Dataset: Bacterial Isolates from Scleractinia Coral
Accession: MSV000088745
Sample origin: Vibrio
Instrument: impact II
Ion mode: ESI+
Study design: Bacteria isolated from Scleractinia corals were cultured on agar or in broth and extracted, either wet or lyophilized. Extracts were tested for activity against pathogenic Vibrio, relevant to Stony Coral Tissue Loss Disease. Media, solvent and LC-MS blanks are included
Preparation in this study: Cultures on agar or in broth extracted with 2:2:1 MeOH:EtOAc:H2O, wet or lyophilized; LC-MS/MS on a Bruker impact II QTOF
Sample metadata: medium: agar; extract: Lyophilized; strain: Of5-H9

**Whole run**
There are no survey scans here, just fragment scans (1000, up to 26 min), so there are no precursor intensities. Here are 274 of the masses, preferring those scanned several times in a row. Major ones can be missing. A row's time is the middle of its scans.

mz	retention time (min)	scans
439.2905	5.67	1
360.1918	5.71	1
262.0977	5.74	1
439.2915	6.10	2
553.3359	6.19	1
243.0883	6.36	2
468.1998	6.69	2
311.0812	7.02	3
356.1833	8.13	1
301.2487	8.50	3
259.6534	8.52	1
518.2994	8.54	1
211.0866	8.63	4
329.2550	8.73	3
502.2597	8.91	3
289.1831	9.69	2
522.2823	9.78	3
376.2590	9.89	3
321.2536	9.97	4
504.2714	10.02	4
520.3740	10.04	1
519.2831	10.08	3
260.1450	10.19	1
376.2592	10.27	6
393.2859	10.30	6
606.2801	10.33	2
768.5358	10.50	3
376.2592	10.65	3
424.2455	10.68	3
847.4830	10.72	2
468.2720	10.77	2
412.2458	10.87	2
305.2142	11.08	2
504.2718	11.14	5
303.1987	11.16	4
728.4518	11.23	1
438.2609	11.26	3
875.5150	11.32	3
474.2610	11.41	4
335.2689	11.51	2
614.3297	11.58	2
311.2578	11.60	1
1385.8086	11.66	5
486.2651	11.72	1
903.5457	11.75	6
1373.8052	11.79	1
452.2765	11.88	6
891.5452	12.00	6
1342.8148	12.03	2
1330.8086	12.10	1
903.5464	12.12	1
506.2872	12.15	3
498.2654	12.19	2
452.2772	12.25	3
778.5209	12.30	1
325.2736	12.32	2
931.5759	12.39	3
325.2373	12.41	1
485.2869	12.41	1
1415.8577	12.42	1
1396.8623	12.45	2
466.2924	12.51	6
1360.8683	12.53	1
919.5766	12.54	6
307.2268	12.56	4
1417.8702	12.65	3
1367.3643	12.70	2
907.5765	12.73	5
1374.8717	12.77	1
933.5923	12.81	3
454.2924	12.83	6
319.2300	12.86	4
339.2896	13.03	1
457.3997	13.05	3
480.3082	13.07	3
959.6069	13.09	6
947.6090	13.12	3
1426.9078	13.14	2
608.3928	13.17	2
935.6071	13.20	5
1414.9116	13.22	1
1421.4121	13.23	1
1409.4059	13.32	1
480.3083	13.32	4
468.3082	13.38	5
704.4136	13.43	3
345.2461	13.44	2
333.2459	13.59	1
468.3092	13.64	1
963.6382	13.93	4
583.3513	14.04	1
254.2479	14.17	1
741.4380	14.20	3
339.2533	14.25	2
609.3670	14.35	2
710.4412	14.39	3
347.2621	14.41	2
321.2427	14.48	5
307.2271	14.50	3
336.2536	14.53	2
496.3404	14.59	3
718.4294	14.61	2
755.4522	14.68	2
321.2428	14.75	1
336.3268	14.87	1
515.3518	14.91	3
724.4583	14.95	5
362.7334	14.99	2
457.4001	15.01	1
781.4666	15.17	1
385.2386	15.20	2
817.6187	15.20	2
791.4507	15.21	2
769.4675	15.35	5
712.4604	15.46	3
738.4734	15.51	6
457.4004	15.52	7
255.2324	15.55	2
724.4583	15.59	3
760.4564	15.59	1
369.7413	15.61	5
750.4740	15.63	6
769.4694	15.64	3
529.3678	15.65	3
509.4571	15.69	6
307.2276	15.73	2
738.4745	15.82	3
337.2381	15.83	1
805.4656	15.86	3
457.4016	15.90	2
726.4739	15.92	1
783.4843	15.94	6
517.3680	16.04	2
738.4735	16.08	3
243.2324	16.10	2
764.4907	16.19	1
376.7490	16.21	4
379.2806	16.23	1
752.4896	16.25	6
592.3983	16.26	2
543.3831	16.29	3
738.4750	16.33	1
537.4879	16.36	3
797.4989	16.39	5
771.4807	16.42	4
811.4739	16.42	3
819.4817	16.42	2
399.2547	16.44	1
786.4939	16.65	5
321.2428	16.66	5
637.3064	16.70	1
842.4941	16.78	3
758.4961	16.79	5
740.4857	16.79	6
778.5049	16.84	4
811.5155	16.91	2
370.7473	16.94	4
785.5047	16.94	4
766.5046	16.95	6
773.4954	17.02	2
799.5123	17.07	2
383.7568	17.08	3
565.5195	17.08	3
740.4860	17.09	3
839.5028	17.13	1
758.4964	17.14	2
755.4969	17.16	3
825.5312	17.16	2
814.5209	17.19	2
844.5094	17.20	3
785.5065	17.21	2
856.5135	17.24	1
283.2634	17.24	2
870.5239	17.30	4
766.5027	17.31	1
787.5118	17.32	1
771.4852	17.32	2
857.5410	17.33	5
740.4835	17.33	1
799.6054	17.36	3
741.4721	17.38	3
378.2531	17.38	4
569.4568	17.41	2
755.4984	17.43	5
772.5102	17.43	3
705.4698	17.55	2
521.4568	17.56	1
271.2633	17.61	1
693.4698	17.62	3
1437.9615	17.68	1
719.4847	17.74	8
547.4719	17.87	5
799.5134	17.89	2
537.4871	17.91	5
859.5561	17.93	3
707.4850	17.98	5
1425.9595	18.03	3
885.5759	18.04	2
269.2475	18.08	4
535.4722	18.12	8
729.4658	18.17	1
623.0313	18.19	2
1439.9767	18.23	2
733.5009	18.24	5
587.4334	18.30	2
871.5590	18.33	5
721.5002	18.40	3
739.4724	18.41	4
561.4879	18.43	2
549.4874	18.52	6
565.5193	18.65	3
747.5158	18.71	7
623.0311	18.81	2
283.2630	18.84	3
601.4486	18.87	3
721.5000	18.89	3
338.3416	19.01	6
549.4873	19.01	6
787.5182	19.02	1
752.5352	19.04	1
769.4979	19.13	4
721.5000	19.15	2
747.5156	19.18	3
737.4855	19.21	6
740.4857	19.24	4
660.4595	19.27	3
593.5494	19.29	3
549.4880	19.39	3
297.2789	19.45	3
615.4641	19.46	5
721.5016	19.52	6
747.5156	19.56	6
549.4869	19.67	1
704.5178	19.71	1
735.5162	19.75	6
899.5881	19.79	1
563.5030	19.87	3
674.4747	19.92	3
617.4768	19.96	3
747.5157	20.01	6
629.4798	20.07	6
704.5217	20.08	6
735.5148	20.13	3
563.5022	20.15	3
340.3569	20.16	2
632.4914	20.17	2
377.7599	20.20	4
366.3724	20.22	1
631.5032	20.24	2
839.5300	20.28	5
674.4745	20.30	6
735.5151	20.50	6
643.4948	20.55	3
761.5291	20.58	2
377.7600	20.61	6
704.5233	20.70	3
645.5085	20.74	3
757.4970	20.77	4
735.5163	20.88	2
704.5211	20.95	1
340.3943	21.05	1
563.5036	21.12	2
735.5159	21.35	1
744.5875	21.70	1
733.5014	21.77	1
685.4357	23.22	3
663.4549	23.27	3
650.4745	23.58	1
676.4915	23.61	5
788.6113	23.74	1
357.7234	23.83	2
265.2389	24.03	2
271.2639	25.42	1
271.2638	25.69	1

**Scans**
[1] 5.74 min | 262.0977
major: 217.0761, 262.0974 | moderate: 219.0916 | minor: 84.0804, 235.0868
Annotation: Tentatively 10H-indolo[3,2-b]quinoline-11-carboxamide, NC(=O)c1c2ccccc2nc2c1[nH]c1ccccc12 (C16H11N3O, [M+H]+).
Chance of each structure for C16H11N3O [M+H]+:
- 10H-indolo[3,2-b]quinoline-11-carboxamide, NC(=O)c1c2ccccc2nc2c1[nH]c1ccccc12 64%
- something else 36%
Annotated peaks:
- 262.0974 C16H12N3O+ precursor
- 235.0868 C15H11N2O+ (loss of HCN)
- 219.0916 C15H11N2+ (loss of HNCO)
- 217.0761 C15H9N2+ (loss of CH3NO)

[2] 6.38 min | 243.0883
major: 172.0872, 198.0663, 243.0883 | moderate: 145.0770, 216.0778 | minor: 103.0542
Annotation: lumichrome, C12H10N4O2, [M+H]+, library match (level 2). SMILES Cc1cc2nc3nc(O)nc(O)c3nc2cc1C.
Annotated peaks:
- 243.0883 C12H11N4O2+ precursor
- 198.0663 C11H8N3O+ (loss of CH3NO)
- 172.0872 C10H10N3+ (loss of C2HNO2)
- 145.0770 C9H9N2+ (loss of C3H2N2O2)
- 103.0542 C8H7+

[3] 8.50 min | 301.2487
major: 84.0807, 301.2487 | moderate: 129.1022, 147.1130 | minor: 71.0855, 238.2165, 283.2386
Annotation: [M+H]+ of C16H32N2O3. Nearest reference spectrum Lys-C10:0, CCCCCCCCCC(=O)NC(CCCCN)C(=O)O; the fit is partial, so an isomer is as likely. The isomer C10:0 N-Acyl Lysine (CCCCCCCCCC(=O)NCCCCC(N)C(=O)O) fits about as well.
Annotated peaks:
- 301.2487 C16H33N2O3+ precursor
- 283.2386 C16H31N2O2+ (loss of H2O)
- 238.2165 C15H28NO+ (loss of CH5NO2)
- 147.1130 C6H15N2O2+
- 129.1022 C6H13N2O+
- 84.0807 C5H10N+
- 71.0855 C5H11+

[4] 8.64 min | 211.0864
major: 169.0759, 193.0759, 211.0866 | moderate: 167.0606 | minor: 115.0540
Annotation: Likely 1-acetyl beta carboline, CC(=O)c1nccc2c1[nH]c1ccccc12 (C13H10N2O, [M+H]+).
Chance of each structure for C13H10N2O [M+H]+:
- 1-acetyl beta carboline, CC(=O)c1nccc2c1[nH]c1ccccc12 74%
- 1-(3H-benzo[e]benzimidazol-2-yl)ethanone, CC(=O)c1nc2c(ccc3ccccc32)[nH]1 5%
- something else 21%
Annotated peaks:
- 211.0866 C13H11N2O+ precursor
- 193.0759 C13H9N2+ (loss of H2O)
- 169.0759 C11H9N2+ (loss of C2H2O)
- 167.0606 C11H7N2+ (loss of C2H4O)
- 115.0540 C9H7+ (loss of C4H4N2O)

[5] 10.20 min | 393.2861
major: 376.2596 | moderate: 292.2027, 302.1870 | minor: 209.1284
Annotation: Tentatively CC(C)(C)C(=O)Nc1cc(NC(=O)C(C)(C)C)cc(NC(=O)C(C)(C)C)c1 (C21H33N3O3, [M+NH4]+).
Chance of each structure for C21H33N3O3 [M+NH4]+:
- CC(C)(C)C(=O)Nc1cc(NC(=O)C(C)(C)C)cc(NC(=O)C(C)(C)C)c1 65%
- N-[3,5-bis(2-methylbutanoylamino)phenyl]-2-methylbutanamide, CCC(C)C(=O)Nc1cc(NC(=O)C(C)CC)cc(NC(=O)C(C)CC)c1 5%
- something else 30%
Annotated peaks:
- 376.2596 C21H34N3O3+ (loss of NH3)
- 302.1870 C19H26O3+•
- 292.2027 C16H26N3O2+
- 209.1284 C11H17N2O2+

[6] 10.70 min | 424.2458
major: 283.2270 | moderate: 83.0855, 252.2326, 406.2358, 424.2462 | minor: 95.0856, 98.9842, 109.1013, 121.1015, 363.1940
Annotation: Lipid: LPE 14:1 (C19H38NO7P, [M+H]+).
Annotated peaks:
- 424.2462 C19H39NO7P+ precursor
- 406.2358 C19H37NO6P+ (loss of H2O)
- 363.1940 C17H32O6P+ (loss of C2H7NO)
- 283.2270 C17H31O3+
- 252.2326 C16H30NO+
- 109.1013 C8H13+
- 98.9842 H4O4P+
- 95.0856 C7H11+
- 83.0855 C6H11+

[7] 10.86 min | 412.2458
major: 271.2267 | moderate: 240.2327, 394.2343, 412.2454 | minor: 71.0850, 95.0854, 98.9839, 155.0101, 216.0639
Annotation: LPE 13:0, C18H38NO7P, [M+H]+; lysophosphatidylethanolamine by its class-specific fragments.
Annotated peaks:
- 412.2454 C18H39NO7P+ precursor
- 394.2343 C18H37NO6P+ (loss of H2O)
- 271.2267 C16H31O3+
- 240.2327 C15H30NO+
- 216.0639 C5H15NO6P+
- 95.0854 C7H11+

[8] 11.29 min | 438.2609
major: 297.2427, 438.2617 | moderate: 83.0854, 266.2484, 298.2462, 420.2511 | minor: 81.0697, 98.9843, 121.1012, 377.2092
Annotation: Level 3: LPE 15:1 | C20H40NO7P | [M+H]+.
Annotated peaks:
- 438.2617 C20H41NO7P+ precursor
- 420.2511 C20H39NO6P+ (loss of H2O)
- 377.2092 C18H34O6P+ (loss of C2H7NO)
- 297.2427 C18H33O3+
- 266.2484 C17H32NO+
- 98.9843 H4O4P+
- 83.0854 C6H11+
- 81.0697 C6H9+

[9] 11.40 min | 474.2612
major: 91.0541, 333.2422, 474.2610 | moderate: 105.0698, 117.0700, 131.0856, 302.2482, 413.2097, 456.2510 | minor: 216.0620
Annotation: lysophosphatidylethanolamine; LPE 18:4; C23H40NO7P; [M+H]+.
Annotated peaks:
- 474.2610 C23H41NO7P+ precursor
- 456.2510 C23H39NO6P+ (loss of H2O)
- 413.2097 C21H34O6P+ (loss of C2H7NO)
- 333.2422 C21H33O3+
- 302.2482 C20H32NO+
- 131.0856 C10H11+
- 117.0700 C9H9+
- 105.0698 C8H9+
- 91.0541 C7H7+

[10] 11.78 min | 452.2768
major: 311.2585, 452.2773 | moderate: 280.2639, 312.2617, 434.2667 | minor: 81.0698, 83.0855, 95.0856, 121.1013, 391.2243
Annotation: Lipid: LPE 16:1 (C21H42NO7P, [M+H]+).
Annotated peaks:
- 452.2773 C21H43NO7P+ precursor
- 434.2667 C21H41NO6P+ (loss of H2O)
- 391.2243 C19H36O6P+ (loss of C2H7NO)
- 311.2585 C19H35O3+
- 280.2639 C18H34NO+
- 95.0856 C7H11+
- 83.0855 C6H11+
- 81.0698 C6H9+

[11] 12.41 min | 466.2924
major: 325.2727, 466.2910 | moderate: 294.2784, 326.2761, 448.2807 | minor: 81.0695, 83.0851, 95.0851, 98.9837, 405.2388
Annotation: lysophosphatidylethanolamine; LPE 17:1; C22H44NO7P; [M+H]+.
Annotated peaks:
- 466.2910 C22H45NO7P+ precursor
- 448.2807 C22H43NO6P+ (loss of H2O)
- 405.2388 C20H38O6P+ (loss of C2H7NO)
- 325.2727 C20H37O3+
- 294.2784 C19H36NO+
- 98.9837 H4O4P+
- 95.0851 C7H11+
- 83.0851 C6H11+
- 81.0695 C6H9+

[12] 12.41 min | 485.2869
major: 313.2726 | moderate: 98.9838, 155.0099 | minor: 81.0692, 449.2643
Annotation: Tentatively the lipid LPG 16:0 (C22H45O9P, [M+H]+).
Annotated peaks:
- 313.2726 C19H37O3+
- 155.0099 C3H8O5P+
- 98.9838 H4O4P+

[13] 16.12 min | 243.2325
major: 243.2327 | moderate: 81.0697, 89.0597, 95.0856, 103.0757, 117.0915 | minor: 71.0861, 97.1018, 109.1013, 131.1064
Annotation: Likely Pentadecanoic acid, CCCCCCCCCCCCCCC(=O)O or a close isomer (C15H30O2, [M+H]+).
Chance of each structure for C15H30O2 [M+H]+:
- Pentadecanoic acid, CCCCCCCCCCCCCCC(=O)O 39%
- Methyl tetradecanoate, CCCCCCCCCCCCCC(=O)OC 7%
- something else 54%
Annotated peaks:
- 243.2327 C15H31O2+ precursor
- 131.1064 C7H15O2+
- 117.0915 C6H13O2+
- 109.1013 C8H13+
- 103.0757 C5H11O2+
- 97.1018 C7H13+
- 95.0856 C7H11+
- 81.0697 C6H9+
- 71.0861 C5H11+

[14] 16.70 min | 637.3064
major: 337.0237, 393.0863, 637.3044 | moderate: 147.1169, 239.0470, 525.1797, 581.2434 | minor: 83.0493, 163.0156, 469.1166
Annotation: Tentatively CC(C)(C)c1ccc(OP2(=O)OCC3(CO2)COP(=O)(Oc2ccc(C(C)(C)C)cc2C(C)(C)C)OC3)c(C(C)(C)C)c1 (C33H50O8P2, [M+H]+).
Chance of each structure for C33H50O8P2 [M+H]+:
- CC(C)(C)c1ccc(OP2(=O)OCC3(CO2)COP(=O)(Oc2ccc(C(C)(C)C)cc2C(C)(C)C)OC3)c(C(C)(C)C)c1 64%
- something else 36%
Annotated peaks:
- 637.3044 C33H51O8P2+ precursor
- 581.2434 C29H43O8P2+ (loss of C4H8)
- 525.1797 C25H35O8P2+
- 469.1166 C21H27O8P2+
- 393.0863 C15H23O8P2+
- 337.0237 C11H15O8P2+
- 239.0470 C11H12O4P+
- 163.0156 C5H8O4P+
- 147.1169 C11H15+
- 83.0493 C5H7O+

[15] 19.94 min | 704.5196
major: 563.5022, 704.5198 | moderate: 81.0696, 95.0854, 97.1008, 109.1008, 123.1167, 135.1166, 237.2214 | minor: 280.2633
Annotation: PE 33:1, C38H74NO8P, [M+H]+; phosphatidylethanolamine by its class-specific fragments. Sum composition; the individual chains are not resolved.
Annotated peaks:
- 704.5198 C38H75NO8P+ precursor
- 563.5022 C36H67O4+
- 280.2633 C18H34NO+
- 237.2214 C16H29O+
- 135.1166 C10H15+
- 123.1167 C9H15+
- 109.1008 C8H13+
- 97.1008 C7H13+
- 95.0854 C7H11+
- 81.0696 C6H9+

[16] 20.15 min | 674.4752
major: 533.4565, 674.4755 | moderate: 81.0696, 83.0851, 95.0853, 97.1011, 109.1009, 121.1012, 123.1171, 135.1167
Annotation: Level 3: PE 31:2 | C36H68NO8P | [M+H]+. Sum composition; the individual chains are not resolved.
Annotated peaks:
- 674.4755 C36H69NO8P+ precursor
- 533.4565 C34H61O4+
- 135.1167 C10H15+
- 123.1171 C9H15+
- 109.1009 C8H13+
- 97.1011 C7H13+
- 95.0853 C7H11+
- 83.0851 C6H11+
- 81.0696 C6H9+

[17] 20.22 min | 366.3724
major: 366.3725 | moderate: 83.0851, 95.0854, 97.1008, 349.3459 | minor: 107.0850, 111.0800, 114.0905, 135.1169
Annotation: Tentatively the lipid FA 24:1 amide (C24H47NO, [M+H]+).
Annotated peaks:
- 366.3725 C24H48NO+ precursor
- 349.3459 C24H45O+ (loss of NH3)
- 135.1169 C10H15+
- 114.0905 C6H12NO+
- 111.0800 C7H11O+
- 107.0850 C8H11+
- 97.1008 C7H13+
- 95.0854 C7H11+
- 83.0851 C6H11+

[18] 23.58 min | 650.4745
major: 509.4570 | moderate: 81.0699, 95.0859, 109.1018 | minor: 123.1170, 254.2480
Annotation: Lipid: PE 29:0 (C34H68NO8P, [M+H]+). Sum composition; the individual chains are not resolved.
Annotated peaks:
- 509.4570 C32H61O4+
- 254.2480 C16H32NO+
- 123.1170 C9H15+
- 109.1018 C8H13+
- 95.0859 C7H11+
- 81.0699 C6H9+

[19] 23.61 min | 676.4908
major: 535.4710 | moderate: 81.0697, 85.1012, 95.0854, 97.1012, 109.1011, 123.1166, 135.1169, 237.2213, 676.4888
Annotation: Lipid: PE 31:1 (C36H70NO8P, [M+H]+).
Annotated peaks:
- 676.4888 C36H71NO8P+ precursor
- 535.4710 C34H63O4+
- 237.2213 C16H29O+
- 135.1169 C10H15+
- 123.1166 C9H15+
- 109.1011 C8H13+
- 97.1012 C7H13+
- 95.0854 C7H11+
- 85.1012 C6H13+
- 81.0697 C6H9+

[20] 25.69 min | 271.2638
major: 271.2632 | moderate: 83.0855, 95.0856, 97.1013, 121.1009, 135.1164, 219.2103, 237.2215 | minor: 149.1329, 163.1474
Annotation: [M+H]+ of C17H34O2; a weak lead is Methyl hexadecanoate, CCCCCCCCCCCCCCCC(=O)OC or something close to it.
Annotated peaks:
- 271.2632 C17H35O2+ precursor
- 237.2215 C16H29O+
- 219.2103 C16H27+
- 149.1329 C11H17+
- 135.1164 C10H15+
- 97.1013 C7H13+
- 95.0856 C7H11+
- 83.0855 C6H11+

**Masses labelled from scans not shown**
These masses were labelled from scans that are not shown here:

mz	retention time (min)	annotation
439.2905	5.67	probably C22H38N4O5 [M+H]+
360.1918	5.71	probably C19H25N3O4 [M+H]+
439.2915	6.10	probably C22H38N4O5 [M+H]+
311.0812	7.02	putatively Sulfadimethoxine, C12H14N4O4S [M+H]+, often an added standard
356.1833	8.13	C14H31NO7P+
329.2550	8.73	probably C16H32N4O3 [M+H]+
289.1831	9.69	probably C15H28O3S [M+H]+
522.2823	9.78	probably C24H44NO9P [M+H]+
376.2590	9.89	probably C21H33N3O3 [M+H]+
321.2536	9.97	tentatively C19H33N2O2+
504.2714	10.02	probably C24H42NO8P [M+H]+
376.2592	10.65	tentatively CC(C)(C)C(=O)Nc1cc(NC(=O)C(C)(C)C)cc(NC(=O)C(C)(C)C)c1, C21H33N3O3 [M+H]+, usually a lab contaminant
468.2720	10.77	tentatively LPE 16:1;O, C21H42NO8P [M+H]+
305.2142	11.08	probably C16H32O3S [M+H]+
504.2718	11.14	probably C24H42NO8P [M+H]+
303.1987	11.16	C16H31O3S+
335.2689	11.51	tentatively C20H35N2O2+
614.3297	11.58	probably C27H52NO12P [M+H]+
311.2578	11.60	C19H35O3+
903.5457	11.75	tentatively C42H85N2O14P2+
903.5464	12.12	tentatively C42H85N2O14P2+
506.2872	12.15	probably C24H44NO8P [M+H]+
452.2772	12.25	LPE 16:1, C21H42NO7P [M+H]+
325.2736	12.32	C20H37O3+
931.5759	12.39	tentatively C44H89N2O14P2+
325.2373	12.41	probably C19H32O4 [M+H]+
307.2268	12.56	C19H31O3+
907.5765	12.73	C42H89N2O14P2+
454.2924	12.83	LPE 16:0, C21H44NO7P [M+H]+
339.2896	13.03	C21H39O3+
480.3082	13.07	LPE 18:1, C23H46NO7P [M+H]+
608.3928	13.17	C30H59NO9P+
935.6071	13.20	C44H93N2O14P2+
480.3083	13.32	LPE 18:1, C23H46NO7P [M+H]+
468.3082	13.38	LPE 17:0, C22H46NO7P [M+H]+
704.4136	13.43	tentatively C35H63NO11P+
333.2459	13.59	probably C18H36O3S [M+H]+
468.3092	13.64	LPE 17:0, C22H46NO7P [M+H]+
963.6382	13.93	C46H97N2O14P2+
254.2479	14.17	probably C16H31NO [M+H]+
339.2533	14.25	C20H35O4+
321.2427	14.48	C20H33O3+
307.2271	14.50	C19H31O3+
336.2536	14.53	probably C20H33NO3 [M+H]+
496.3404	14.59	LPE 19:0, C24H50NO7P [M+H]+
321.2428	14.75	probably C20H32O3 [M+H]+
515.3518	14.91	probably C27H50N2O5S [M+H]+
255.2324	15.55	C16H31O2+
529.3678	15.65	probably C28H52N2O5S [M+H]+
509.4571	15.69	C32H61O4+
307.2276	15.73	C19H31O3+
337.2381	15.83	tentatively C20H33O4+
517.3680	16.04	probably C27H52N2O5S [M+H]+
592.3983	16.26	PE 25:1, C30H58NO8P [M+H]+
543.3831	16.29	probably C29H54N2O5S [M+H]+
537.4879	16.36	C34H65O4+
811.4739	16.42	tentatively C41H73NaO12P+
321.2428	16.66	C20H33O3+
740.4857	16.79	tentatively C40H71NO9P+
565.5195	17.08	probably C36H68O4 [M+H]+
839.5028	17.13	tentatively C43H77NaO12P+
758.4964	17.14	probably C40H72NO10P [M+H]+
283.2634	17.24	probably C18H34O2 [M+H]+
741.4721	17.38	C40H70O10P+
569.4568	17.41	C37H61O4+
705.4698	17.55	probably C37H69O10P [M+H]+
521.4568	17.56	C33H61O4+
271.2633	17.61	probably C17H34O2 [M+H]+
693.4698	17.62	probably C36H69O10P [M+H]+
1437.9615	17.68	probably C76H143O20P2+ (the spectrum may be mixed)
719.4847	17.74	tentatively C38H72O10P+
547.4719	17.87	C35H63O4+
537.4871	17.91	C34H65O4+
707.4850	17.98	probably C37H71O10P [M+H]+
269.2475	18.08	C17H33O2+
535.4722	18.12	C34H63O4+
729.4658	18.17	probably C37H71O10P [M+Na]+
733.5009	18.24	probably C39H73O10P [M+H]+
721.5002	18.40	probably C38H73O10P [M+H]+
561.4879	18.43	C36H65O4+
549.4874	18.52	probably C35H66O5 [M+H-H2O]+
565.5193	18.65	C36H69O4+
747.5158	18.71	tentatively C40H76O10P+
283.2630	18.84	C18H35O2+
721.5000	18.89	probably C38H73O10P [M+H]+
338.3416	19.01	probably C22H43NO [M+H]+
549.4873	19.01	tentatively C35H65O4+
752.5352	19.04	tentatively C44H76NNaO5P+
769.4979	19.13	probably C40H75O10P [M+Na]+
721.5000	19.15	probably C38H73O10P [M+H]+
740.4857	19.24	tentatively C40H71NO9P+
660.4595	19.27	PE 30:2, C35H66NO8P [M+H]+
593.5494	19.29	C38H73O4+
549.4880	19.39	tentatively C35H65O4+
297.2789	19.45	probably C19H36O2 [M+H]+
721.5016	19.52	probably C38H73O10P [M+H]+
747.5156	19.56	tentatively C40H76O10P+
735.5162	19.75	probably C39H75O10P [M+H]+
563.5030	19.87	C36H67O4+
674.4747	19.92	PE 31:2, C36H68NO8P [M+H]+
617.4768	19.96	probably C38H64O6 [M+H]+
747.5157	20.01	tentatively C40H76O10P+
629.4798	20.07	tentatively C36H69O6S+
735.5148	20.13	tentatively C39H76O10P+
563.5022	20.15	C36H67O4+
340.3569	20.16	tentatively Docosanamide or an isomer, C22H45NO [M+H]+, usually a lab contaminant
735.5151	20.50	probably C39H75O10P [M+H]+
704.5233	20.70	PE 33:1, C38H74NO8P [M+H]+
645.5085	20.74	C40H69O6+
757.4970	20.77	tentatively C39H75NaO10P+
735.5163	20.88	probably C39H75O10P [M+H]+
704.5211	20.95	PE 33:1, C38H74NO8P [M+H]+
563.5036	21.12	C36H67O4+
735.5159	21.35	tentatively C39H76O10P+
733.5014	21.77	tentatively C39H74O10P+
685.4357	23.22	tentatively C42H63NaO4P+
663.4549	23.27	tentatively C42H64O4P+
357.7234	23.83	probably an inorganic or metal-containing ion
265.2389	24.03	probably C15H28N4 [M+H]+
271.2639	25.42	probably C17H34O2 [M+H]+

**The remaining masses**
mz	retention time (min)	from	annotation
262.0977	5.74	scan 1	tentatively 10H-indolo[3,2-b]quinoline-11-carboxamide, C16H11N3O [M+H]+
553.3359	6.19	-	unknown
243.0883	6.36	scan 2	putatively lumichrome, C12H10N4O2 [M+H]+
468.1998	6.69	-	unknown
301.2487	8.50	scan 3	tentatively Lys-C10:0 or an isomer, C16H32N2O3 [M+H]+
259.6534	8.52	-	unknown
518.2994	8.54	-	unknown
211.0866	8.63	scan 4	likely 1-acetyl beta carboline, C13H10N2O [M+H]+
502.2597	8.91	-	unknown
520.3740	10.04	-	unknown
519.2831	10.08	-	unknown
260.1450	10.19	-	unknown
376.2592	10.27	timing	probably [M+H]+ of the molecule that gives 393.2859 (C21H33N3O3), usually a lab contaminant
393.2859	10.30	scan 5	tentatively CC(C)(C)C(=O)Nc1cc(NC(=O)C(C)(C)C)cc(NC(=O)C(C)(C)C)c1, C21H33N3O3 [M+NH4]+, usually a lab contaminant
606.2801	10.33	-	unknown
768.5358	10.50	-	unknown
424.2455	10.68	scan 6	LPE 14:1, C19H38NO7P [M+H]+
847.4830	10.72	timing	probably [2M+H]+ of the molecule that gives 424.2455 (LPE 14:1)
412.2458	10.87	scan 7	LPE 13:0, C18H38NO7P [M+H]+
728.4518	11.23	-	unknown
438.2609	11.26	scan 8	LPE 15:1, C20H40NO7P [M+H]+
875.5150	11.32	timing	probably [2M+H]+ of the molecule that gives 438.2609 (LPE 15:1)
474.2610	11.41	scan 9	LPE 18:4, C23H40NO7P [M+H]+
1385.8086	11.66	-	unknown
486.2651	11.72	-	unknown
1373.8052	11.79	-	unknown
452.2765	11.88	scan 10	LPE 16:1, C21H42NO7P [M+H]+
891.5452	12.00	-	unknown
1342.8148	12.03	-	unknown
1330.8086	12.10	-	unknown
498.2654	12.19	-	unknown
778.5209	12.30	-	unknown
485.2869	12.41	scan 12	tentatively LPG 16:0, C22H45O9P [M+H]+
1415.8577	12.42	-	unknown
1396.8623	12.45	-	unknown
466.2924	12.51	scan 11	LPE 17:1, C22H44NO7P [M+H]+
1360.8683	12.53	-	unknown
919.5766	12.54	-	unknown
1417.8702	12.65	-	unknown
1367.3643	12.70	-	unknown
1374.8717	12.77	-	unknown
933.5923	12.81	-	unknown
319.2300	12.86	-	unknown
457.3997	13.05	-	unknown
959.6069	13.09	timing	probably [2M+H]+ of the molecule that gives 480.3082 (LPE 18:1)
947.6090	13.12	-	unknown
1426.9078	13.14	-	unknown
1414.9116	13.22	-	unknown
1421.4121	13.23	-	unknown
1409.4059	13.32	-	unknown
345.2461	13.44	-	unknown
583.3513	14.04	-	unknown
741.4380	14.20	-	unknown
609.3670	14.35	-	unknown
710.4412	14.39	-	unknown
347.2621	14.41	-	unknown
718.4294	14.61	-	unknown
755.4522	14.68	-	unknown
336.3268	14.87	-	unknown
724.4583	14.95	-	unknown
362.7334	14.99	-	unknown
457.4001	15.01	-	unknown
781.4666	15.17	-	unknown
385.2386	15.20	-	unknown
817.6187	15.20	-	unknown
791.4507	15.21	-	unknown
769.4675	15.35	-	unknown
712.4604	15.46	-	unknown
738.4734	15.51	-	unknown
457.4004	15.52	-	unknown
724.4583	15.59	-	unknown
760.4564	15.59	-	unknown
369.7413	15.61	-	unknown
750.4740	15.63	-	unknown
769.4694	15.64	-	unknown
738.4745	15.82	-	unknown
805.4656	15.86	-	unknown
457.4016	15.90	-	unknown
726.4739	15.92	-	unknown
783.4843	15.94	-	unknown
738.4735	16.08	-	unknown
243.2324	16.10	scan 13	likely Pentadecanoic acid or an isomer, C15H30O2 [M+H]+
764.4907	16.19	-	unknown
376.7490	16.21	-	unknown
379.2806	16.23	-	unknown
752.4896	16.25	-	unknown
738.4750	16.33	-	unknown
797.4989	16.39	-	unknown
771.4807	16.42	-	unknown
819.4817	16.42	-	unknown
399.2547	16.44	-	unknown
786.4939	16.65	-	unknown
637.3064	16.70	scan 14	tentatively CC(C)(C)c1ccc(OP2(=O)OCC3(CO2)COP(=O)(Oc2ccc(C(C)(C)C)cc2C(C)(C)C)OC3)c(C(C)(C)C)c1, C33H50O8P2 [M+H]+, usually a lab contaminant
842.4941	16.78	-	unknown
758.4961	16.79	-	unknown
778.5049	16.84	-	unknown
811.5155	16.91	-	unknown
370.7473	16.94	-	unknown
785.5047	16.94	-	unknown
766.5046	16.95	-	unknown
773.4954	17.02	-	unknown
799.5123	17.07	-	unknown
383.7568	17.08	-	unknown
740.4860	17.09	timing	probably [M+H-H2O]+ of the molecule that gives 758.4964 (C40H72NO10P)
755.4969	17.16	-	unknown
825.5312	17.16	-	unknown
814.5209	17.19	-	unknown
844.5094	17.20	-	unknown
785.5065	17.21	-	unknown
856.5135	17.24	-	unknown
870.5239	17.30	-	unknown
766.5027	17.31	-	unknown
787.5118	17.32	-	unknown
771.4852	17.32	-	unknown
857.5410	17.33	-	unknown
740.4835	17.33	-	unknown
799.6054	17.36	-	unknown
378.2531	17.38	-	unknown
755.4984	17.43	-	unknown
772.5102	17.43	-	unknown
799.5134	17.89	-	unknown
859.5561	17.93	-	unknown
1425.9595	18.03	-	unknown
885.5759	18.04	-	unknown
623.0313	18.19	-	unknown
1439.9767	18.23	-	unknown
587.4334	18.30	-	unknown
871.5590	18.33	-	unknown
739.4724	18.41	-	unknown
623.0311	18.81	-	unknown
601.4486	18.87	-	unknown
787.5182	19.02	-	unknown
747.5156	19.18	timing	probably [M+H]+ of the molecule that gives 769.4979 (C40H75O10P)
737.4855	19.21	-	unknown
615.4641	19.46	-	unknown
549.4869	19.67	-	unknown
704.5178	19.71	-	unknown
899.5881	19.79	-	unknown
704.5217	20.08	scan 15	PE 33:1, C38H74NO8P [M+H]+
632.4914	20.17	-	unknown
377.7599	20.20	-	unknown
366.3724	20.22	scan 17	tentatively FA 24:1 amide, C24H47NO [M+H]+, usually a lab contaminant
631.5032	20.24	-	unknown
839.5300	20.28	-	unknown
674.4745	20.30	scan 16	PE 31:2, C36H68NO8P [M+H]+
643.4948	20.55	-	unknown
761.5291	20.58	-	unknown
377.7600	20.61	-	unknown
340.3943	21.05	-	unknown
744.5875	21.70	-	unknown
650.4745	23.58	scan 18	PE 29:0, C34H68NO8P [M+H]+
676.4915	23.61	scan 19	PE 31:1, C36H70NO8P [M+H]+
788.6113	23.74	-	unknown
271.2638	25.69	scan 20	tentatively Methyl hexadecanoate or an isomer, C17H34O2 [M+H]+

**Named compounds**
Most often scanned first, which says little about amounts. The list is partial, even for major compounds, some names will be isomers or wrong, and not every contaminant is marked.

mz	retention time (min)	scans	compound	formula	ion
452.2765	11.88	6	LPE 16:1	C21H42NO7P	[M+H]+
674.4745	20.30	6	PE 31:2	C36H68NO8P	[M+H]+
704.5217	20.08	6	PE 33:1	C38H74NO8P	[M+H]+
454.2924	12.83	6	LPE 16:0	C21H44NO7P	[M+H]+
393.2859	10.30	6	tentatively CC(C)(C)C(=O)Nc1cc(NC(=O)C(C)(C)C)cc(NC(=O)C(C)(C)C)c1, usually a lab contaminant	C21H33N3O3	[M+NH4]+
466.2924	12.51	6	LPE 17:1	C22H44NO7P	[M+H]+
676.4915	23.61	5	PE 31:1	C36H70NO8P	[M+H]+
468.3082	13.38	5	LPE 17:0	C22H46NO7P	[M+H]+
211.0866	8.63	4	likely 1-acetyl beta carboline	C13H10N2O	[M+H]+
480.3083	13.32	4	LPE 18:1	C23H46NO7P	[M+H]+
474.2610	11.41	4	LPE 18:4	C23H40NO7P	[M+H]+
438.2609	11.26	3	LPE 15:1	C20H40NO7P	[M+H]+
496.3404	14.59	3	LPE 19:0	C24H50NO7P	[M+H]+
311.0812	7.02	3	putatively Sulfadimethoxine, often an added standard	C12H14N4O4S	[M+H]+
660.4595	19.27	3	PE 30:2	C35H66NO8P	[M+H]+
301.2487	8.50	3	tentatively Lys-C10:0 or an isomer	C16H32N2O3	[M+H]+
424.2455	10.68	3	LPE 14:1	C19H38NO7P	[M+H]+
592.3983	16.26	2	PE 25:1	C30H58NO8P	[M+H]+
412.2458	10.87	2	LPE 13:0	C18H38NO7P	[M+H]+
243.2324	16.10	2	likely Pentadecanoic acid or an isomer	C15H30O2	[M+H]+
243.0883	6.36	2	putatively lumichrome	C12H10N4O2	[M+H]+
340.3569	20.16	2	tentatively Docosanamide or an isomer, usually a lab contaminant	C22H45NO	[M+H]+
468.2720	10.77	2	tentatively LPE 16:1;O	C21H42NO8P	[M+H]+
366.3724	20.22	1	tentatively FA 24:1 amide, usually a lab contaminant	C24H47NO	[M+H]+
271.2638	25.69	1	tentatively Methyl hexadecanoate or an isomer	C17H34O2	[M+H]+
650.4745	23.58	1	PE 29:0	C34H68NO8P	[M+H]+
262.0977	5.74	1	tentatively 10H-indolo[3,2-b]quinoline-11-carboxamide	C16H11N3O	[M+H]+
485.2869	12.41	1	tentatively LPG 16:0	C22H45O9P	[M+H]+
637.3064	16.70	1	tentatively CC(C)(C)c1ccc(OP2(=O)OCC3(CO2)COP(=O)(Oc2ccc(C(C)(C)C)cc2C(C)(C)C)OC3)c(C(C)(C)C)c1, usually a lab contaminant	C33H50O8P2	[M+H]+